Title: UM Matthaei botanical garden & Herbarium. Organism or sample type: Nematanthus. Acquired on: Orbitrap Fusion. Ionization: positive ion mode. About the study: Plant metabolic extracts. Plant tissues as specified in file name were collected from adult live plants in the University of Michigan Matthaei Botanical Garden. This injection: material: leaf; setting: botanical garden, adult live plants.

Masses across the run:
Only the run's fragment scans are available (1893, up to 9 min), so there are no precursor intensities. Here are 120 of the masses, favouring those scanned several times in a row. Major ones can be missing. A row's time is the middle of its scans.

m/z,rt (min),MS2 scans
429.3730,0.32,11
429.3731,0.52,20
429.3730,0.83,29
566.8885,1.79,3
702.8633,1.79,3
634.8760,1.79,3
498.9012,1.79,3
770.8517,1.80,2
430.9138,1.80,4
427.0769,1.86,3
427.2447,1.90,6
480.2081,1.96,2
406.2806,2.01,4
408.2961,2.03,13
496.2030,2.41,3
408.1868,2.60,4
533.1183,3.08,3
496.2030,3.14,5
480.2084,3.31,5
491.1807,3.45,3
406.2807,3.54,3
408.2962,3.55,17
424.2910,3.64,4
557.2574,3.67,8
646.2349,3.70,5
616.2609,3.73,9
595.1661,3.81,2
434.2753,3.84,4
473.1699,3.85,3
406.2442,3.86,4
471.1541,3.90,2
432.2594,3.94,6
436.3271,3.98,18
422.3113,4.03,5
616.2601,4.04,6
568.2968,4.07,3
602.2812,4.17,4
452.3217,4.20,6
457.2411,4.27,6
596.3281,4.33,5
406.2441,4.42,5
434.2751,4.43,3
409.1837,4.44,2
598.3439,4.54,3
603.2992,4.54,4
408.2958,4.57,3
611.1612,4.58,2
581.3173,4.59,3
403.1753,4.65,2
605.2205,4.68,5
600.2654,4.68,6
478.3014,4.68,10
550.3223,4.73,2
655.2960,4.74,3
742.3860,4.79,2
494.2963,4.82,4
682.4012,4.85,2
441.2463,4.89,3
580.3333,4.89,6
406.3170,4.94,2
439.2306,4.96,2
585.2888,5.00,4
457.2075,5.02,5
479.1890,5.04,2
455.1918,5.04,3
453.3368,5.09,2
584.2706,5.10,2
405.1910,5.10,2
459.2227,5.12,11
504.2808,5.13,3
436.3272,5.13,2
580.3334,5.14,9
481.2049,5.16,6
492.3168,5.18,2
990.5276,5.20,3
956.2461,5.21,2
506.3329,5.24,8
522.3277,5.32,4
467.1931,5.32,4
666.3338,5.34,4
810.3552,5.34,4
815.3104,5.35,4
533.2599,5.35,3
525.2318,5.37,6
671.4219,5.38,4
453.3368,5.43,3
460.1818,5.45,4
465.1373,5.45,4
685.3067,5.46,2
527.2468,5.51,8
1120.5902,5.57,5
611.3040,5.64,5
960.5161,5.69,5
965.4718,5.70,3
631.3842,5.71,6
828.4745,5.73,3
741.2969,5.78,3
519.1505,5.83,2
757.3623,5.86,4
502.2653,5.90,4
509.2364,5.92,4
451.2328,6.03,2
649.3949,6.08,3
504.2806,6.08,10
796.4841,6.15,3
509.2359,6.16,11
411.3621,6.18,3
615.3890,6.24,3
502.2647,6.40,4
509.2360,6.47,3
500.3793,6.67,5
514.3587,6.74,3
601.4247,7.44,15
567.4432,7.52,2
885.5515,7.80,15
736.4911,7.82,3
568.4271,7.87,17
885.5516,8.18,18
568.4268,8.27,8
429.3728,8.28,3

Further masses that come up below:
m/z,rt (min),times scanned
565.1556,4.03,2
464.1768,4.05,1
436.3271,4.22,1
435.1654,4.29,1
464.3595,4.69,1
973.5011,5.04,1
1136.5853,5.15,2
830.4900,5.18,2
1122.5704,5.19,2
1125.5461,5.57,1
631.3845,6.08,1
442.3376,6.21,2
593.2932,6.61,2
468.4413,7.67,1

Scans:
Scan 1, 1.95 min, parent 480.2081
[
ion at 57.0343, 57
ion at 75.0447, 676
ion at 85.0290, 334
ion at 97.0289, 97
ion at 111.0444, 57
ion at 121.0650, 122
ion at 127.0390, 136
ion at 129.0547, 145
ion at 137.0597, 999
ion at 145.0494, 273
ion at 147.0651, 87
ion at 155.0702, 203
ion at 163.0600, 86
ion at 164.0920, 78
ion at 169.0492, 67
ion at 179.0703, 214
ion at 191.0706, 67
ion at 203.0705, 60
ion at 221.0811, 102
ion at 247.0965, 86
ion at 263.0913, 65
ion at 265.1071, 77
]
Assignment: Tentatively Verbasoside, CC1OC(OC2C(O)C(CO)OC(OCCc3ccc(O)c(O)c3)C2O)C(O)C(O)C1O or a related isomer (C20H30O12, [M+NH4]+).
Assigned peaks: 57.0343 = C3H5O+ | 75.0447 = C3H7O2+ | 85.0290 = C4H5O2+ | 97.0289 = C5H5O2+ | 111.0444 = C6H7O2+ | 121.0650 = C8H9O+ | 127.0390 = C6H7O3+ | 129.0547 = C6H9O3+ | 137.0597 = C8H9O2+ | 145.0494 = C6H9O4+ | 147.0651 = C6H11O4+ | 155.0702 = C8H11O3+ | 163.0600 = C6H11O5+ | 164.0920 = C6H14NO4+ | 169.0492 = C8H9O4+ | 179.0703 = C10H11O3+ | 191.0706 = C11H11O3+ | 203.0705 = C12H11O3+ | 221.0811 = C12H13O4+ | 247.0965 = C14H15O4+ | 263.0913 = C14H15O5+

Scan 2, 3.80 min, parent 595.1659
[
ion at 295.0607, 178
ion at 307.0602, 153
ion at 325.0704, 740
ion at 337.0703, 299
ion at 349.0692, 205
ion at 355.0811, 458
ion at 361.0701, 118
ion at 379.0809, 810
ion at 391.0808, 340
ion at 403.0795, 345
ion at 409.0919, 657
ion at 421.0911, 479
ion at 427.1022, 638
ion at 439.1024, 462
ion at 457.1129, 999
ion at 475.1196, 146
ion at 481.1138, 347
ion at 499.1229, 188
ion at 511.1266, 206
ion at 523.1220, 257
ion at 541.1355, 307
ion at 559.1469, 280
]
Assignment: C27H30O15, seen as [M+H]+. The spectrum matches Vicenin 2, O=c1cc(-c2ccc(O)cc2)oc2c(C3OC(CO)C(O)C(O)C3O)c(O)c(C3OC(CO)C(O)C(O)C3O)c(O)c12 (MSI level 2).
Assigned peaks: 295.0607 = C17H11O5+ | 307.0602 = C18H11O5+ | 325.0704 = C18H13O6+ | 337.0703 = C19H13O6+ | 355.0811 = C19H15O7+ | 427.1022 = C22H19O9+ | 457.1129 = C23H21O10+ | 481.1138 = C25H21O10+ | 499.1229 = C25H23O11+ | 523.1220 = C27H23O11+ | 541.1355 = C27H25O12+ (loss of 3 H2O) | 559.1469 = C27H27O13+ (loss of 2 H2O)

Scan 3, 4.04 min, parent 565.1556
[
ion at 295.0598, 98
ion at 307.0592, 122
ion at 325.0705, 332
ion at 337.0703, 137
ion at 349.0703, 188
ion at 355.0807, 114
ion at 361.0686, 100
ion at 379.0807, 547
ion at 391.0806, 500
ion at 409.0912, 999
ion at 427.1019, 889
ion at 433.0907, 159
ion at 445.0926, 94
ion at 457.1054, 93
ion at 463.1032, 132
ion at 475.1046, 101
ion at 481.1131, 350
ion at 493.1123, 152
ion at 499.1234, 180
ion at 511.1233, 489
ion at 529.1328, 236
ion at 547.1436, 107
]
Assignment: Neutral formula C26H28O14 ([M+H]+); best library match Isoschaftoside, SMILES O=c1cc(-c2ccc(O)cc2)oc2c(C3OC(CO)C(O)C(O)C3O)c(O)c(C3OCC(O)C(O)C3O)c(O)c12. The isomer Schaftoside (O=c1cc(-c2ccc(O)cc2)oc2c(C3OCC(O)C(O)C3O)c(O)c(C3OC(CO)C(O)C(O)C3O)c(O)c12) fits about as well.
Assigned peaks: 295.0598 = C17H11O5+ | 307.0592 = C18H11O5+ | 325.0705 = C18H13O6+ | 337.0703 = C19H13O6+ | 355.0807 = C19H15O7+ | 427.1019 = C22H19O9+ | 433.0907 = C24H17O8+ | 445.0926 = C25H17O8+ | 463.1032 = C25H19O9+ | 481.1131 = C25H21O10+ | 493.1123 = C26H21O10+ | 499.1234 = C25H23O11+ | 511.1233 = C26H23O11+ (loss of 3 H2O) | 529.1328 = C26H25O12+ (loss of 2 H2O)

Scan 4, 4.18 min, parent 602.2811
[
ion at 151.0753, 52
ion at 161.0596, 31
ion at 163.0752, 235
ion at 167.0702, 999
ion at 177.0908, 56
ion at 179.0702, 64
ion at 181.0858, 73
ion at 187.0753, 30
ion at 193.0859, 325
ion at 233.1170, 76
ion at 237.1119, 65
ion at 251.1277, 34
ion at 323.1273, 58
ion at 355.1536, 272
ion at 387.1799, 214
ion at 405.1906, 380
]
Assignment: Tentatively COc1cc(CC(CO)C(COC2OC(CO)C(O)C(O)C2O)Cc2cc(OC)c(O)c(OC)c2)cc(OC)c1O or a related isomer (C28H40O13, [M+NH4]+).
Assigned peaks: 151.0753 = C9H11O2+ | 163.0752 = C10H11O2+ | 167.0702 = C9H11O3+ | 177.0908 = C11H13O2+ | 179.0702 = C10H11O3+ | 181.0858 = C10H13O3+ | 193.0859 = C11H13O3+ | 233.1170 = C14H17O3+ | 237.1119 = C13H17O4+ | 323.1273 = C20H19O4+ | 405.1906 = C22H29O7+
Chance of each structure for C28H40O13 [M+NH4]+: COc1cc(CC(CO)C(COC2OC(CO)C(O)C(O)C2O)Cc2cc(OC)c(O)c(OC)c2)cc(OC)c1O: 23% | COCC(Cc1cc(OC)c(O)c(OC)c1)C(COC1OC(CO)C(O)C(O)C1O)Cc1cc(O)c(O)c(OC)c1: 4% | COc1cc(CC(CO)C(CO)Cc2cc(OC)c(OC3OC(CO)C(O)C(O)C3O)c(OC)c2)cc(OC)c1O: 3% | none of these: 70%

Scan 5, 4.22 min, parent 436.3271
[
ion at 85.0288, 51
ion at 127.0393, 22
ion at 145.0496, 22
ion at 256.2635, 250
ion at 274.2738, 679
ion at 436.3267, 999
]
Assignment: Tentatively the lipid HexSPB 16:0;O2 (C22H45NO7, [M+H]+).
Assigned peaks: 85.0288 = C4H5O2+ | 256.2635 = C16H34NO+ | 274.2738 = C16H36NO2+ | 436.3267 = C22H46NO7+ (precursor)

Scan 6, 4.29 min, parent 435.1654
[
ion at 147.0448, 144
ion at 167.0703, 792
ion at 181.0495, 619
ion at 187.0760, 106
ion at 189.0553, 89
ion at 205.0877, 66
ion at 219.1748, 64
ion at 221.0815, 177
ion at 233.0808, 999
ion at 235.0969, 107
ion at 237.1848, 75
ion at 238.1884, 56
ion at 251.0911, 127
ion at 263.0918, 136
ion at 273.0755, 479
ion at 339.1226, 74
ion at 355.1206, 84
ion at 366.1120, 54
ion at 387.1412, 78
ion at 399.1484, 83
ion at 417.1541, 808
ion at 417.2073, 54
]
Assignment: Tentatively Ciwujiatone, COc1cc(C(=O)C2COC(c3cc(OC)c(O)c(OC)c3)C2CO)cc(OC)c1O or a related isomer (C22H26O9, [M+H]+).
Assigned peaks: 147.0448 = C9H7O2+ | 167.0703 = C9H11O3+ | 181.0495 = C9H9O4+ | 187.0760 = C12H11O2+ | 189.0553 = C11H9O3+ | 219.1748 = C15H23O+ | 221.0815 = C12H13O4+ | 233.0808 = C13H13O4+ | 235.0969 = C13H15O4+ | 251.0911 = C13H15O5+ | 263.0918 = C14H15O5+ | 273.0755 = C15H13O5+ | 339.1226 = C20H19O5+ | 417.1541 = C22H25O8+ (loss of H2O)
Chance of each structure for C22H26O9 [M+H]+: Ciwujiatone, COc1cc(C(=O)C2COC(c3cc(OC)c(O)c(OC)c3)C2CO)cc(OC)c1O: 42% | COc1cc(C2OCC3C2COC3(O)c2cc(OC)c(O)c(OC)c2)cc(OC)c1O (in silico): 3% | none of these: 55%

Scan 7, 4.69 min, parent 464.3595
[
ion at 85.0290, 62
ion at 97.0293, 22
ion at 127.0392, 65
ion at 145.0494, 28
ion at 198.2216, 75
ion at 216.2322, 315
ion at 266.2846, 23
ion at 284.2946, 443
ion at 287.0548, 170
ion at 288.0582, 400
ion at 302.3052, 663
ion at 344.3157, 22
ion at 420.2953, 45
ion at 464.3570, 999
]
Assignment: Tentatively the lipid HexSPB 18:0;O2 (C24H49NO7, [M+H]+).
Assigned peaks: 85.0290 = C4H5O2+ | 127.0392 = C6H7O3+ | 145.0494 = C6H9O4+ | 198.2216 = C13H28N+ | 216.2322 = C13H30NO+ | 284.2946 = C18H38NO+ | 302.3052 = C18H40NO2+ | 420.2953 = C21H42NO7+ (loss of C3H8) | 464.3570 = C24H50NO7+ (precursor)

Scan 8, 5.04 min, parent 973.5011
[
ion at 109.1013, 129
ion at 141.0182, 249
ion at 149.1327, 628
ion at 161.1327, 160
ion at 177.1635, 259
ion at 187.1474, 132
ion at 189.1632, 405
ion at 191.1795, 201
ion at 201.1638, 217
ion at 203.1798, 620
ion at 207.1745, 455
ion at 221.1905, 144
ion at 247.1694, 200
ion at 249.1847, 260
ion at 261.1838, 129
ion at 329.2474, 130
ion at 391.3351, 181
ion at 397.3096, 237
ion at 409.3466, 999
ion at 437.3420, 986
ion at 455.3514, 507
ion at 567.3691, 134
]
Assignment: Tentatively CC1(C)CCC2(C(=O)OC3OC(CO)C(O)C(O)C3O)CCC3(C)C(=CCC4C5(C)CCC(OC6OC(CO)C(O)C(OC7OC(C(=O)O)C(O)C(O)C7O)C6O)C(C)(CO)C5CCC43C)C2C1 or a related isomer (C48H76O20, [M+H]+).
Assigned peaks: 109.1013 = C8H13+ | 141.0182 = C6H5O4+ | 149.1327 = C11H17+ | 161.1327 = C12H17+ | 177.1635 = C13H21+ | 187.1474 = C14H19+ | 189.1632 = C14H21+ | 191.1795 = C14H23+ | 201.1638 = C15H21+ | 203.1798 = C15H23+ | 207.1745 = C14H23O+ | 221.1905 = C15H25O+ | 247.1694 = C16H23O2+ | 249.1847 = C16H25O2+ | 261.1838 = C17H25O2+ | 329.2474 = C22H33O2+ | 391.3351 = C29H43+ | 397.3096 = C27H41O2+ | 409.3466 = C29H45O+ | 437.3420 = C30H45O2+ | 455.3514 = C30H47O3+ | 567.3691 = C35H51O6+

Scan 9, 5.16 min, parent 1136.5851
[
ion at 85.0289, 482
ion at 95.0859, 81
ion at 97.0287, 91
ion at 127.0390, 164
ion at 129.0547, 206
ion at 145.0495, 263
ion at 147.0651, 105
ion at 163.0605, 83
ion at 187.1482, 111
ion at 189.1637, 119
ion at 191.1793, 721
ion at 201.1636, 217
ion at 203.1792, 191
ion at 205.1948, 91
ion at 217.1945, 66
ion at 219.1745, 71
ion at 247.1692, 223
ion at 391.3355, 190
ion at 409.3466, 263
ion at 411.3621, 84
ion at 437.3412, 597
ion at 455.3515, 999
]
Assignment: Tentatively Lablaboside B, CC1OC(OC2C(OC3C(OC4CCC5(C)C(CCC6(C)C5CC=C5C7CC(C)(C)CCC7(C(=O)OC7OC(CO)C(O)C(O)C7O)CCC56C)C4(C)CO)OC(C(=O)O)C(O)C3O)OC(CO)C(O)C2O)C(O)C(O)C1O or a related isomer (C54H86O24, [M+NH4]+).
Assigned peaks: 85.0289 = C4H5O2+ | 95.0859 = C7H11+ | 97.0287 = C5H5O2+ | 127.0390 = C6H7O3+ | 129.0547 = C6H9O3+ | 145.0495 = C6H9O4+ | 147.0651 = C6H11O4+ | 163.0605 = C6H11O5+ | 187.1482 = C14H19+ | 189.1637 = C14H21+ | 191.1793 = C14H23+ | 201.1636 = C15H21+ | 203.1792 = C15H23+ | 205.1948 = C15H25+ | 217.1945 = C16H25+ | 219.1745 = C15H23O+ | 247.1692 = C16H23O2+ | 391.3355 = C29H43+ | 409.3466 = C29H45O+ | 411.3621 = C29H47O+ | 437.3412 = C30H45O2+ | 455.3515 = C30H47O3+

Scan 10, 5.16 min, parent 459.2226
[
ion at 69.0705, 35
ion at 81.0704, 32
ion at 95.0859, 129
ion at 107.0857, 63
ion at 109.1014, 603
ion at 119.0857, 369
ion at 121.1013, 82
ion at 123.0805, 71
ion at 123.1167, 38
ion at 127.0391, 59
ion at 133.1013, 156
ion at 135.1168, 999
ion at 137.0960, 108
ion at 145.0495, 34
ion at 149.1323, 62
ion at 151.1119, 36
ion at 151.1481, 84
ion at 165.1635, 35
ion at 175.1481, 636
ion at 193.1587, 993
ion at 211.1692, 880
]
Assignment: Tentatively CC1=CC(=O)CC(C)(C)C1CCC(C)OC1OC(COC(=O)CC(=O)O)C(O)C(O)C1O or a related isomer (C22H34O10, [M+H]+).
Assigned peaks: 95.0859 = C7H11+ | 107.0857 = C8H11+ | 109.1014 = C8H13+ | 119.0857 = C9H11+ | 121.1013 = C9H13+ | 123.0805 = C8H11O+ | 127.0391 = C6H7O3+ | 133.1013 = C10H13+ | 135.1168 = C10H15+ | 137.0960 = C9H13O+ | 149.1323 = C11H17+ | 151.1481 = C11H19+ | 175.1481 = C13H19+ | 193.1587 = C13H21O+ | 211.1692 = C13H23O2+

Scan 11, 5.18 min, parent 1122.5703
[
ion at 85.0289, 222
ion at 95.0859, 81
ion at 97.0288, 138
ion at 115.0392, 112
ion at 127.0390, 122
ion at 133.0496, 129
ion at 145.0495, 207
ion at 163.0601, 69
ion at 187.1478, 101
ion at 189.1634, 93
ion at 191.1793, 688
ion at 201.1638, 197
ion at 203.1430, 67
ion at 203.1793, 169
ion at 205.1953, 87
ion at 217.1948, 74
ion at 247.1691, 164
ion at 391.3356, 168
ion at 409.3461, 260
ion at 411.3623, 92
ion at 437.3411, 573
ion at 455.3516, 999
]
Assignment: Tentatively CC1(C)CCC2(C(=O)OC3OCC(O)C(OC4OC(CO)C(O)C(O)C4O)C3O)C(O)CC3(C)C(=CCC4C5(C)CCC(OC6OC(C(=O)O)C(O)C(O)C6OC6OC(CO)C(O)C(O)C6O)C(C)(C)C5CCC43C)C2C1 or a related isomer (C53H84O24, [M+NH4]+).
Assigned peaks: 85.0289 = C4H5O2+ | 95.0859 = C7H11+ | 97.0288 = C5H5O2+ | 115.0392 = C5H7O3+ | 127.0390 = C6H7O3+ | 133.0496 = C5H9O4+ | 145.0495 = C6H9O4+ | 163.0601 = C6H11O5+ | 187.1478 = C14H19+ | 189.1634 = C14H21+ | 191.1793 = C14H23+ | 201.1638 = C15H21+ | 203.1430 = C14H19O+ | 203.1793 = C15H23+ | 205.1953 = C15H25+ | 217.1948 = C16H25+ | 247.1691 = C16H23O2+ | 391.3356 = C29H43+ | 409.3461 = C29H45O+ | 411.3623 = C29H47O+ | 437.3411 = C30H45O2+ | 455.3516 = C30H47O3+

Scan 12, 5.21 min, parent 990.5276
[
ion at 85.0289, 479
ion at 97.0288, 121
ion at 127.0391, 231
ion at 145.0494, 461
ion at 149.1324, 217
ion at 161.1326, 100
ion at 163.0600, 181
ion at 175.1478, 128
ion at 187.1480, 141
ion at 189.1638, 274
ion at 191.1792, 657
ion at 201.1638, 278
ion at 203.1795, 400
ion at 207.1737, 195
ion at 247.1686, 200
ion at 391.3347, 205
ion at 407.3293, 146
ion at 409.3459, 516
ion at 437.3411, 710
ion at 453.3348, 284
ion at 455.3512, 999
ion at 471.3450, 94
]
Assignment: Tentatively CC1(C)CCC2(C(=O)OC3OC(CO)C(O)C(O)C3O)CCC3(C)C(=CCC4C5(C)CCC(OC6OC(C(=O)O)C(O)C(O)C6OC6OC(CO)C(O)C(O)C6O)C(C)(CO)C5CCC43C)C2C1 or a related isomer (C48H76O20, [M+NH4]+). Class: Prenol lipids.
Assigned peaks: 85.0289 = C4H5O2+ | 97.0288 = C5H5O2+ | 127.0391 = C6H7O3+ | 145.0494 = C6H9O4+ | 149.1324 = C11H17+ | 161.1326 = C12H17+ | 163.0600 = C6H11O5+ | 175.1478 = C13H19+ | 187.1480 = C14H19+ | 189.1638 = C14H21+ | 191.1792 = C14H23+ | 201.1638 = C15H21+ | 203.1795 = C15H23+ | 207.1737 = C14H23O+ | 247.1686 = C16H23O2+ | 391.3347 = C29H43+ | 407.3293 = C29H43O+ | 409.3459 = C29H45O+ | 437.3411 = C30H45O2+ | 453.3348 = C30H45O3+ | 455.3512 = C30H47O3+ | 471.3450 = C30H47O4+
Chance of each structure for C48H76O20 [M+NH4]+: CC1(C)CCC2(C(=O)OC3OC(CO)C(O)C(O)C3O)CCC3(C)C(=CCC4C5(C)CCC(OC6OC(C(=O)O)C(O)C(O)C6OC6OC(CO)C(O)C(O)C6O)C(C)(CO)C5CCC43C)C2C1: 10% | CC1(C)CCC2(C(=O)OC3OC(CO)C(O)C(O)C3O)CCC3(C)C(=CCC4C5(C)CCC(OC6OC(C(=O)O)C(O)C(OC7OC(CO)C(O)C(O)C7O)C6O)C(C)(CO)C5CCC43C)C2C1: 3% | none of these: 87%

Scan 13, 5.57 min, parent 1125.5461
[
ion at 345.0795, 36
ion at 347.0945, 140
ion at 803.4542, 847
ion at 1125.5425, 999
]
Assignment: Tentatively Glycoside st-j, CC1OC(OC2C(CO)OC(OCC3OC(OC(=O)C45CCC(C)(C)CC4C4=CCC6C7(C)CCC(OC8OC(C(=O)O)C(O)C(O)C8O)C(C)(C)C7CCC6(C)C4(C)CC5)C(O)C(O)C3O)C(O)C2O)C(O)C(O)C1O or a related isomer (C54H86O23, [M+Na]+). Class: Prenol lipids.
Assigned peaks: 345.0795 = C12H18NaO10+ | 347.0945 = C12H20NaO10+ | 1125.5425 = C54H86NaO23+ (precursor)

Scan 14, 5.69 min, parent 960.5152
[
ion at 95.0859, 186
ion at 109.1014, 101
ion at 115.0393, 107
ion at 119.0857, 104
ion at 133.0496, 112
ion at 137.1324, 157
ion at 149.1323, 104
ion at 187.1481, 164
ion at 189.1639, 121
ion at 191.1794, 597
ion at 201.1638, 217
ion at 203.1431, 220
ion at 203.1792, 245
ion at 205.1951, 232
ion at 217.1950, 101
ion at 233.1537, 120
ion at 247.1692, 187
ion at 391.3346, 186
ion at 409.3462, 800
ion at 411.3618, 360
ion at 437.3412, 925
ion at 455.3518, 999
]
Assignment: [M+NH4]+ of C47H74O19; probably CC1(C)CCC2(C(=O)OC3OC(CO)C(O)C(O)C3O)C(O)CC3(C)C(=CCC4C5(C)CCC(OC6OC(C(=O)O)C(OC7OCC(O)C(O)C7O)C(O)C6O)C(C)(C)C5CCC43C)C2C1 or a near isomer.
Assigned peaks: 95.0859 = C7H11+ | 109.1014 = C8H13+ | 115.0393 = C5H7O3+ | 119.0857 = C9H11+ | 133.0496 = C5H9O4+ | 137.1324 = C10H17+ | 149.1323 = C11H17+ | 187.1481 = C14H19+ | 189.1639 = C14H21+ | 191.1794 = C14H23+ | 201.1638 = C15H21+ | 203.1431 = C14H19O+ | 203.1792 = C15H23+ | 205.1951 = C15H25+ | 217.1950 = C16H25+ | 233.1537 = C15H21O2+ | 247.1692 = C16H23O2+ | 391.3346 = C29H43+ | 409.3462 = C29H45O+ | 411.3618 = C29H47O+ | 437.3412 = C30H45O2+ | 455.3518 = C30H47O3+

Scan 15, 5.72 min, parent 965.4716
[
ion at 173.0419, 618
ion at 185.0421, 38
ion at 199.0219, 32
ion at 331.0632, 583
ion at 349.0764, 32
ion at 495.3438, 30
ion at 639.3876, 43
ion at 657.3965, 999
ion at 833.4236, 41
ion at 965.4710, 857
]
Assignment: Comes out with scan 14, and together they fit one molecule, C47H74O19, as [M+NH4]+ there and [M+Na]+ here. Going by this scan only: Tentatively CC1(C)CCC2(C(=O)OC3OC(CO)C(O)C(O)C3O)CCC3(C)C(=CCC4C5(C)CCC(OC6OC(C(=O)O)C(O)C(OC7OCC(O)C(O)C7O)C6O)C(C)(CO)C5CCC43C)C2C1 or a related isomer (C47H74O19, [M+Na]+). Class: Prenol lipids.
Assigned peaks: 173.0419 = C5H10NaO5+ | 331.0632 = C11H16NaO10+ | 657.3965 = C36H58NaO9+ | 965.4710 = C47H74NaO19+ (precursor)

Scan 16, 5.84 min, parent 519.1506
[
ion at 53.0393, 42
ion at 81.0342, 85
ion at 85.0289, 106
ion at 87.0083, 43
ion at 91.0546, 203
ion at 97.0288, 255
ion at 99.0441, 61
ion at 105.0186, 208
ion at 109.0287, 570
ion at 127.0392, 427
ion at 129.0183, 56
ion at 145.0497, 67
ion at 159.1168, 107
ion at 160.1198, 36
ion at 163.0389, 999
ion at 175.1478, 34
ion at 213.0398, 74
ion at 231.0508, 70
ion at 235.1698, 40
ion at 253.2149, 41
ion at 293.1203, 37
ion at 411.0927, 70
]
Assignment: Tentatively 6'-Malonyl-3-Glu Medicarpin (NMR), COc1ccc2c(c1)OC1c3ccc(OC4OC(COC(=O)CC(=O)O)C(O)C(O)C4O)cc3OCC21 or a related isomer (C25H26O12, [M+H]+). A better scan would help confirm this.
Assigned peaks: 53.0393 = C4H5+ | 81.0342 = C5H5O+ | 85.0289 = C4H5O2+ | 87.0083 = C3H3O3+ | 91.0546 = C7H7+ | 97.0288 = C5H5O2+ | 99.0441 = C5H7O2+ | 105.0186 = C3H5O4+ | 109.0287 = C6H5O2+ | 127.0392 = C6H7O3+ | 129.0183 = C5H5O4+ | 145.0497 = C6H9O4+ | 159.1168 = C12H15+ | 163.0389 = C9H7O3+ | 213.0398 = C9H9O6+ | 231.0508 = C9H11O7+ | 411.0927 = C18H19O11+
Chance of each structure for C25H26O12 [M+H]+: 6'-Malonyl-3-Glu Medicarpin (NMR), COc1ccc2c(c1)OC1c3ccc(OC4OC(COC(=O)CC(=O)O)C(O)C(O)C4O)cc3OCC21: 38% | COc1ccc2c(c1)OCC1c3ccc(OC4OC(COC(=O)CC(=O)O)C(O)C(O)C4O)cc3OC21 (in silico): 4% | none of these: 58%

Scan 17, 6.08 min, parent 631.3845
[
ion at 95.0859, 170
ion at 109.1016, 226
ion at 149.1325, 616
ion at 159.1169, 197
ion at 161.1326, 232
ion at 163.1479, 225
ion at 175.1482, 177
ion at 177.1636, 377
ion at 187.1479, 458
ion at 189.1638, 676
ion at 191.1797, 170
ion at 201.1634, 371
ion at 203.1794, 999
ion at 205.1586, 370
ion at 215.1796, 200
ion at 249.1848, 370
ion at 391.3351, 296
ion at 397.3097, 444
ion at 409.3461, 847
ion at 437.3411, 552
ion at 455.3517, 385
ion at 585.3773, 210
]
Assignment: Tentatively CC1(C)CCC2(C(=O)O)CCC3(C)C(=CCC4C5(C)CCC(OC6OC(C(=O)O)C(O)C(O)C6O)C(C)(CO)C5CCC43C)C2C1 or a related isomer (C36H56O10, [M+H-H2O]+).
Assigned peaks: 95.0859 = C7H11+ | 109.1016 = C8H13+ | 149.1325 = C11H17+ | 159.1169 = C12H15+ | 161.1326 = C12H17+ | 163.1479 = C12H19+ | 175.1482 = C13H19+ | 177.1636 = C13H21+ | 187.1479 = C14H19+ | 189.1638 = C14H21+ | 191.1797 = C14H23+ | 201.1634 = C15H21+ | 203.1794 = C15H23+ | 205.1586 = C14H21O+ | 215.1796 = C16H23+ | 249.1848 = C16H25O2+ | 391.3351 = C29H43+ | 397.3097 = C27H41O2+ | 409.3461 = C29H45O+ | 437.3411 = C30H45O2+ | 455.3517 = C30H47O3+ | 585.3773 = C35H53O7+ (loss of CH2O2)
Chance of each structure for C36H56O10 [M+H-H2O]+: CC1(C)CCC2(C(=O)O)CCC3(C)C(=CCC4C5(C)CCC(OC6OC(C(=O)O)C(O)C(O)C6O)C(C)(CO)C5CCC43C)C2C1: 27% | none of these: 73%

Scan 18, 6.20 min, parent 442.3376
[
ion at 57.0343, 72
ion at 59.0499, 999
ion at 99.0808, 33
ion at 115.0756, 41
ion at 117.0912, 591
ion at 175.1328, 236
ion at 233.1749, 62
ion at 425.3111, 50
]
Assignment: [M+NH4]+ of C21H44O8, probably PPG (7), CC(O)COC(C)COC(C)COC(C)COC(C)COC(C)COC(C)CO.
Assigned peaks: 57.0343 = C3H5O+ | 59.0499 = C3H7O+ | 115.0756 = C6H11O2+ | 117.0912 = C6H13O2+ | 175.1328 = C9H19O3+ | 233.1749 = C12H25O4+ | 425.3111 = C21H45O8+ (loss of NH3)
Chance of each structure for C21H44O8 [M+NH4]+: PPG (7), CC(O)COC(C)COC(C)COC(C)COC(C)COC(C)COC(C)CO: 86% | CC(O)COCC(C)OCC(C)OCC(C)OCC(C)OCC(C)OCC(C)O: 3% | none of these: 11%

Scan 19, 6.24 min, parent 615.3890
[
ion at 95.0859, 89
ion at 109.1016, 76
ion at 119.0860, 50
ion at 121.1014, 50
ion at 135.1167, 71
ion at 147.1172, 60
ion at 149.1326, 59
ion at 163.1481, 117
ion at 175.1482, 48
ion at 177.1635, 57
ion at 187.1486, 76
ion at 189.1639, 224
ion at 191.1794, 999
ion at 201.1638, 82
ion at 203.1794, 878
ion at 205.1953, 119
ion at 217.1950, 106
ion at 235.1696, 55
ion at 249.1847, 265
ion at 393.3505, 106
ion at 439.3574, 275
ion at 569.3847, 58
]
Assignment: Tentatively Calenduloside E, CC1(C)CCC2(C(=O)O)CCC3(C)C(=CCC4C5(C)CCC(OC6OC(C(=O)O)C(O)C(O)C6O)C(C)(C)C5CCC43C)C2C1 or a related isomer (C36H56O9, [M+H-H2O]+).
Assigned peaks: 95.0859 = C7H11+ | 109.1016 = C8H13+ | 119.0860 = C9H11+ | 121.1014 = C9H13+ | 135.1167 = C10H15+ | 147.1172 = C11H15+ | 149.1326 = C11H17+ | 163.1481 = C12H19+ | 175.1482 = C13H19+ | 177.1635 = C13H21+ | 187.1486 = C14H19+ | 189.1639 = C14H21+ | 191.1794 = C14H23+ | 201.1638 = C15H21+ | 203.1794 = C15H23+ | 205.1953 = C15H25+ | 217.1950 = C16H25+ | 235.1696 = C15H23O2+ | 249.1847 = C16H25O2+ | 393.3505 = C29H45+ | 439.3574 = C30H47O2+ | 569.3847 = C35H53O6+ (loss of CH2O2)

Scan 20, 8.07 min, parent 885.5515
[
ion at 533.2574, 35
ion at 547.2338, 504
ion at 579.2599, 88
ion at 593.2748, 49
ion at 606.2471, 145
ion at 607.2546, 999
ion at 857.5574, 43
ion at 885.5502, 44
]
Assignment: Tentatively Pheophytin-b, C=Cc1c(C)c2cc3nc(c4c5[nH]c(cc6nc(cc1[nH]2)C(C=O)=C6CC)c(C)c5C(=O)C4C(=O)OC)C(CCC(=O)OCC=C(C)CCCC(C)CCCC(C)CCCC(C)C)C3C or a related isomer (C55H72N4O6, [M+H]+).
Assigned peaks: 547.2338 = C33H31N4O4+ | 579.2599 = C34H35N4O5+ | 593.2748 = C35H37N4O5+ | 606.2471 = C35H34N4O6+• | 607.2546 = C35H35N4O6+ | 857.5574 = C54H73N4O5+ (loss of CO) | 885.5502 = C55H73N4O6+ (precursor)

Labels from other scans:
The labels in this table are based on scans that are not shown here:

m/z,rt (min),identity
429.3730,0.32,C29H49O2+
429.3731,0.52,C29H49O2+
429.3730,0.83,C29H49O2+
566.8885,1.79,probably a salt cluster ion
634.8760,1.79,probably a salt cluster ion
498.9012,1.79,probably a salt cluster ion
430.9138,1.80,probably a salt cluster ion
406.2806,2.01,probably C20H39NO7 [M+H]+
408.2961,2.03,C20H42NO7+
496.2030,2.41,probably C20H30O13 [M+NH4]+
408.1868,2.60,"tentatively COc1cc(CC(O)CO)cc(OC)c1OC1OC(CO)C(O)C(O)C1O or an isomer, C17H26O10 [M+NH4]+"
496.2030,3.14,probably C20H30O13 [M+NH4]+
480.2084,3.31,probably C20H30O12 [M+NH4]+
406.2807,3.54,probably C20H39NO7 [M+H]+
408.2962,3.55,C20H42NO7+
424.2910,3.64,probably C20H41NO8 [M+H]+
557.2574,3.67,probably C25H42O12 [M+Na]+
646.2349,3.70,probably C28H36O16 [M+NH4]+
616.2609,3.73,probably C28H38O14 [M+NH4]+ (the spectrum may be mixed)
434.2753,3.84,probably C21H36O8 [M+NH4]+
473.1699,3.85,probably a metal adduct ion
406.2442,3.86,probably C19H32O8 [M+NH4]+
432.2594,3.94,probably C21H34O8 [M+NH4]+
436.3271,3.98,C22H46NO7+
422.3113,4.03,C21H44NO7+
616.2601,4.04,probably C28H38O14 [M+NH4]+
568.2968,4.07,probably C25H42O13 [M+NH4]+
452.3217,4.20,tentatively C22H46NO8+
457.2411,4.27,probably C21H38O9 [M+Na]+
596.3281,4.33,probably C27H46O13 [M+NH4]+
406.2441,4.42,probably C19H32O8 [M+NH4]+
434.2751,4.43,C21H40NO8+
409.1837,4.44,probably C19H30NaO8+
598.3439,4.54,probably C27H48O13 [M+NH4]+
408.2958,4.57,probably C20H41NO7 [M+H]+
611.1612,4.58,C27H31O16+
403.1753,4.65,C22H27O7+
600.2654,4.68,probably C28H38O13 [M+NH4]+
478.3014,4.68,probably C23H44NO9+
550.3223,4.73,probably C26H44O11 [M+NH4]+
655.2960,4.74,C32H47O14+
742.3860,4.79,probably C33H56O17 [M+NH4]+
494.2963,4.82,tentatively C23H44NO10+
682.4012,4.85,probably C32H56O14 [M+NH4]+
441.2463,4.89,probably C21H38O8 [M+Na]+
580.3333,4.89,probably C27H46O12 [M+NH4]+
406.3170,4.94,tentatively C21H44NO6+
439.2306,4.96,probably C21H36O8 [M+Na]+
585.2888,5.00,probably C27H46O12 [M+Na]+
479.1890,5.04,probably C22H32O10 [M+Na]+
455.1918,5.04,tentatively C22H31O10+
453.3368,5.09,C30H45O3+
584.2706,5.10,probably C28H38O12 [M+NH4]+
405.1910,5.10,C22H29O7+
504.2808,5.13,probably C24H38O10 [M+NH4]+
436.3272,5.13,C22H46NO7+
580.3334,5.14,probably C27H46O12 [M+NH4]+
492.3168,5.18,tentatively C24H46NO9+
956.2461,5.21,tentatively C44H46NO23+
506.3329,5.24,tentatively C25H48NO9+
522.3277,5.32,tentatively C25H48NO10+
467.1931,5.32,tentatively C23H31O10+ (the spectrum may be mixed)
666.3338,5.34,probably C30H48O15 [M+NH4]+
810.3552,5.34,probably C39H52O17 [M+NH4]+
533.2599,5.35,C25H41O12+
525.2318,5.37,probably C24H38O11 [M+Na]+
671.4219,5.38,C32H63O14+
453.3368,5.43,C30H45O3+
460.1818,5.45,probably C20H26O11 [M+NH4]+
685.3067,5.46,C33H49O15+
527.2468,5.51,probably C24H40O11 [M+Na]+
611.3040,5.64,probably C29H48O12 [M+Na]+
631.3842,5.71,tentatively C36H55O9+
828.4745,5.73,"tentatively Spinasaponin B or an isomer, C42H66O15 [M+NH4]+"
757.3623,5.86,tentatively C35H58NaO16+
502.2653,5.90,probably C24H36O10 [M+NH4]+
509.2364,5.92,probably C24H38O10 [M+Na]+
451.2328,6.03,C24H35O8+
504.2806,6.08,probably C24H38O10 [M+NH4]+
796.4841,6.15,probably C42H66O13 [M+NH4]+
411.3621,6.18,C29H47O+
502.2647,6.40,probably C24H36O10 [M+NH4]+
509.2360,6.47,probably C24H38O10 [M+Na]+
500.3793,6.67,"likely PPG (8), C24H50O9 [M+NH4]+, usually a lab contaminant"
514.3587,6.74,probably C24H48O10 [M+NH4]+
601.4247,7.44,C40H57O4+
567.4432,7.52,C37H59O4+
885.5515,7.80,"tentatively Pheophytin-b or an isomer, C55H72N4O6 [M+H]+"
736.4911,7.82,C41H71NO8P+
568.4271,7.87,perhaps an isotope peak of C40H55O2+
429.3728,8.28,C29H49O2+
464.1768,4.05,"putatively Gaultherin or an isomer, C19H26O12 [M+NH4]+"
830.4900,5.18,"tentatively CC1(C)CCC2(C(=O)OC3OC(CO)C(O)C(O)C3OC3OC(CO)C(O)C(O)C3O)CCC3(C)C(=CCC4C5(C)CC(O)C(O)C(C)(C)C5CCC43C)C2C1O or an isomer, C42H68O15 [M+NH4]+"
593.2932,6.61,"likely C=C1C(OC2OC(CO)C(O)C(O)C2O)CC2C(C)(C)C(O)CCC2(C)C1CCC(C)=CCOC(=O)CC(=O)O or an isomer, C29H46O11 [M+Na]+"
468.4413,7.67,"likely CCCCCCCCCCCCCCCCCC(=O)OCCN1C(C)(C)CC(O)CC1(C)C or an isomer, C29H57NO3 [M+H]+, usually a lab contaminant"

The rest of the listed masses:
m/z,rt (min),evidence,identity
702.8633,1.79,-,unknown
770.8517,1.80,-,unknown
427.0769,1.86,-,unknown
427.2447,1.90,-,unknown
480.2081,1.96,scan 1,"tentatively Verbasoside or an isomer, C20H30O12 [M+NH4]+"
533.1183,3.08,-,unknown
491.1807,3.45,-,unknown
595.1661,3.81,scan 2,"putatively Vicenin 2, C27H30O15 [M+H]+"
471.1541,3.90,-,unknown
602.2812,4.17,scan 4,"tentatively COc1cc(CC(CO)C(COC2OC(CO)C(O)C(O)C2O)Cc2cc(OC)c(O)c(OC)c2)cc(OC)c1O or an isomer, C28H40O13 [M+NH4]+"
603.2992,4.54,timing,probably [M+Na]+ of the molecule that gives 598.3439 (C27H48O13)
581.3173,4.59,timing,probably [M+H]+ of the molecule that gives 598.3439 (C27H48O13)
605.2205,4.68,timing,probably [M+Na]+ of the molecule that gives 600.2654 (C28H38O13)
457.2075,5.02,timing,probably [M+H]+ of the molecule that gives 479.1890 (C22H32O10)
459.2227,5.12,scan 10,"tentatively CC1=CC(=O)CC(C)(C)C1CCC(C)OC1OC(COC(=O)CC(=O)O)C(O)C(O)C1O or an isomer, C22H34O10 [M+H]+"
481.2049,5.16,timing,probably [M+Na]+ of the molecule that gives 459.2227 (C22H34O10)
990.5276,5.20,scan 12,"tentatively CC1(C)CCC2(C(=O)OC3OC(CO)C(O)C(O)C3O)CCC3(C)C(=CCC4C5(C)CCC(OC6OC(C(=O)O)C(O)C(O)C6OC6OC(CO)C(O)C(O)C6O)C(C)(CO)C5CCC43C)C2C1 or an isomer, C48H76O20 [M+NH4]+"
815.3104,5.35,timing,probably [M+Na]+ of the molecule that gives 810.3552 (C39H52O17)
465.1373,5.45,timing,probably [M+Na]+ of the molecule that gives 460.1818 (C20H26O11)
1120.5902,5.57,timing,probably [M+NH4]+ of the molecule that gives 1125.5461 (tentatively Glycoside st-j or an isomer)
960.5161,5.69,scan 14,"likely CC1(C)CCC2(C(=O)OC3OC(CO)C(O)C(O)C3O)C(O)CC3(C)C(=CCC4C5(C)CCC(OC6OC(C(=O)O)C(OC7OCC(O)C(O)C7O)C(O)C6O)C(C)(C)C5CCC43C)C2C1 or an isomer, C47H74O19 [M+NH4]+"
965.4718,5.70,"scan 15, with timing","tentatively CC1(C)CCC2(C(=O)OC3OC(CO)C(O)C(O)C3O)CCC3(C)C(=CCC4C5(C)CCC(OC6OC(C(=O)O)C(O)C(OC7OCC(O)C(O)C7O)C6O)C(C)(CO)C5CCC43C)C2C1 or an isomer, C47H74O19 [M+Na]+, though it may just be [M+Na]+ of the molecule that gives 960.5161 (C47H74O19)"
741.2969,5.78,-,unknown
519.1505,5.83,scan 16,"tentatively 6'-Malonyl-3-Glu Medicarpin (NMR) or an isomer, C25H26O12 [M+H]+"
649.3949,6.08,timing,probably [M+H]+ of the molecule that gives 631.3845 (C36H56O10)
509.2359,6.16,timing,probably [M+Na]+ of the molecule that gives 504.2806 (C24H38O10)
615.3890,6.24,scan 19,"tentatively Calenduloside E or an isomer, C36H56O9 [M+H-H2O]+"
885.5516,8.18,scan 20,"tentatively Pheophytin-b or an isomer, C55H72N4O6 [M+H]+"
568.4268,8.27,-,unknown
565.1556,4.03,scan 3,"putatively Isoschaftoside or an isomer, C26H28O14 [M+H]+"
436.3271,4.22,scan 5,"tentatively HexSPB 16:0;O2, C22H45NO7 [M+H]+"
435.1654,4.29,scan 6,"tentatively Ciwujiatone or an isomer, C22H26O9 [M+H]+"
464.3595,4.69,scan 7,"tentatively HexSPB 18:0;O2, C24H49NO7 [M+H]+"
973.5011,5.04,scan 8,"tentatively CC1(C)CCC2(C(=O)OC3OC(CO)C(O)C(O)C3O)CCC3(C)C(=CCC4C5(C)CCC(OC6OC(CO)C(O)C(OC7OC(C(=O)O)C(O)C(O)C7O)C6O)C(C)(CO)C5CCC43C)C2C1 or an isomer, C48H76O20 [M+H]+"
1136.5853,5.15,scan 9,"tentatively Lablaboside B or an isomer, C54H86O24 [M+NH4]+"
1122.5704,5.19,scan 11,"tentatively CC1(C)CCC2(C(=O)OC3OCC(O)C(OC4OC(CO)C(O)C(O)C4O)C3O)C(O)CC3(C)C(=CCC4C5(C)CCC(OC6OC(C(=O)O)C(O)C(O)C6OC6OC(CO)C(O)C(O)C6O)C(C)(C)C5CCC43C)C2C1 or an isomer, C53H84O24 [M+NH4]+"
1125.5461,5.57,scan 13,"tentatively Glycoside st-j or an isomer, C54H86O23 [M+Na]+"
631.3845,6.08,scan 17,"tentatively CC1(C)CCC2(C(=O)O)CCC3(C)C(=CCC4C5(C)CCC(OC6OC(C(=O)O)C(O)C(O)C6O)C(C)(CO)C5CCC43C)C2C1 or an isomer, C36H56O10 [M+H-H2O]+"
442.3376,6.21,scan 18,"likely PPG (7), C21H44O8 [M+NH4]+, usually a lab contaminant"

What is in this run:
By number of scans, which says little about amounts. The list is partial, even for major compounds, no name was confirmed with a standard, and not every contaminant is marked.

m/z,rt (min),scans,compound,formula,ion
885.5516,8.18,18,tentatively Pheophytin-b or an isomer,C55H72N4O6,[M+H]+
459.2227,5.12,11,tentatively CC1=CC(=O)CC(C)(C)C1CCC(C)OC1OC(COC(=O)CC(=O)O)C(O)C(O)C1O or an isomer,C22H34O10,[M+H]+
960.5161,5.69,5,likely CC1(C)CCC2(C(=O)OC3OC(CO)C(O)C(O)C3O)C(O)CC3(C)C(=CCC4C5(C)CCC(OC6OC(C(=O)O)C(OC7OCC(O)C(O)C7O)C(O)C6O)C(C)(C)C5CCC43C)C2C1 or an isomer,C47H74O19,[M+NH4]+
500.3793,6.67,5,"likely PPG (8), usually a lab contaminant",C24H50O9,[M+NH4]+
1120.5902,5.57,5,tentatively Glycoside st-j or an isomer,C54H86O23,probably [M+NH4]+
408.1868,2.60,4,tentatively COc1cc(CC(O)CO)cc(OC)c1OC1OC(CO)C(O)C(O)C1O or an isomer,C17H26O10,[M+NH4]+
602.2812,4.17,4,tentatively COc1cc(CC(CO)C(COC2OC(CO)C(O)C(O)C2O)Cc2cc(OC)c(O)c(OC)c2)cc(OC)c1O or an isomer,C28H40O13,[M+NH4]+
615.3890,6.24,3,tentatively Calenduloside E or an isomer,C36H56O9,[M+H-H2O]+
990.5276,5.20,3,tentatively CC1(C)CCC2(C(=O)OC3OC(CO)C(O)C(O)C3O)CCC3(C)C(=CCC4C5(C)CCC(OC6OC(C(=O)O)C(O)C(O)C6OC6OC(CO)C(O)C(O)C6O)C(C)(CO)C5CCC43C)C2C1 or an isomer,C48H76O20,[M+NH4]+
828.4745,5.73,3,tentatively Spinasaponin B or an isomer,C42H66O15,[M+NH4]+
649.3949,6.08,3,tentatively CC1(C)CCC2(C(=O)O)CCC3(C)C(=CCC4C5(C)CCC(OC6OC(C(=O)O)C(O)C(O)C6O)C(C)(CO)C5CCC43C)C2C1 or an isomer,C36H56O10,probably [M+H]+
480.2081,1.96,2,tentatively Verbasoside or an isomer,C20H30O12,[M+NH4]+
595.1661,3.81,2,putatively Vicenin 2,C27H30O15,[M+H]+
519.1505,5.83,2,tentatively 6'-Malonyl-3-Glu Medicarpin (NMR) or an isomer,C25H26O12,[M+H]+
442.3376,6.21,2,"likely PPG (7), usually a lab contaminant",C21H44O8,[M+NH4]+
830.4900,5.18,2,tentatively CC1(C)CCC2(C(=O)OC3OC(CO)C(O)C(O)C3OC3OC(CO)C(O)C(O)C3O)CCC3(C)C(=CCC4C5(C)CC(O)C(O)C(C)(C)C5CCC43C)C2C1O or an isomer,C42H68O15,[M+NH4]+
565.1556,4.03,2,putatively Isoschaftoside or an isomer,C26H28O14,[M+H]+
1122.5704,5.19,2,tentatively CC1(C)CCC2(C(=O)OC3OCC(O)C(OC4OC(CO)C(O)C(O)C4O)C3O)C(O)CC3(C)C(=CCC4C5(C)CCC(OC6OC(C(=O)O)C(O)C(O)C6OC6OC(CO)C(O)C(O)C6O)C(C)(C)C5CCC43C)C2C1 or an isomer,C53H84O24,[M+NH4]+
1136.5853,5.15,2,tentatively Lablaboside B or an isomer,C54H86O24,[M+NH4]+
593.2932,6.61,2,likely C=C1C(OC2OC(CO)C(O)C(O)C2O)CC2C(C)(C)C(O)CCC2(C)C1CCC(C)=CCOC(=O)CC(=O)O or an isomer,C29H46O11,[M+Na]+
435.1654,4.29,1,tentatively Ciwujiatone or an isomer,C22H26O9,[M+H]+
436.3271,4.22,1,tentatively HexSPB 16:0;O2,C22H45NO7,[M+H]+
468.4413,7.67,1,"likely CCCCCCCCCCCCCCCCCC(=O)OCCN1C(C)(C)CC(O)CC1(C)C or an isomer, usually a lab contaminant",C29H57NO3,[M+H]+
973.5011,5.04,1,tentatively CC1(C)CCC2(C(=O)OC3OC(CO)C(O)C(O)C3O)CCC3(C)C(=CCC4C5(C)CCC(OC6OC(CO)C(O)C(OC7OC(C(=O)O)C(O)C(O)C7O)C6O)C(C)(CO)C5CCC43C)C2C1 or an isomer,C48H76O20,[M+H]+
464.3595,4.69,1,tentatively HexSPB 18:0;O2,C24H49NO7,[M+H]+
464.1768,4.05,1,putatively Gaultherin or an isomer,C19H26O12,[M+NH4]+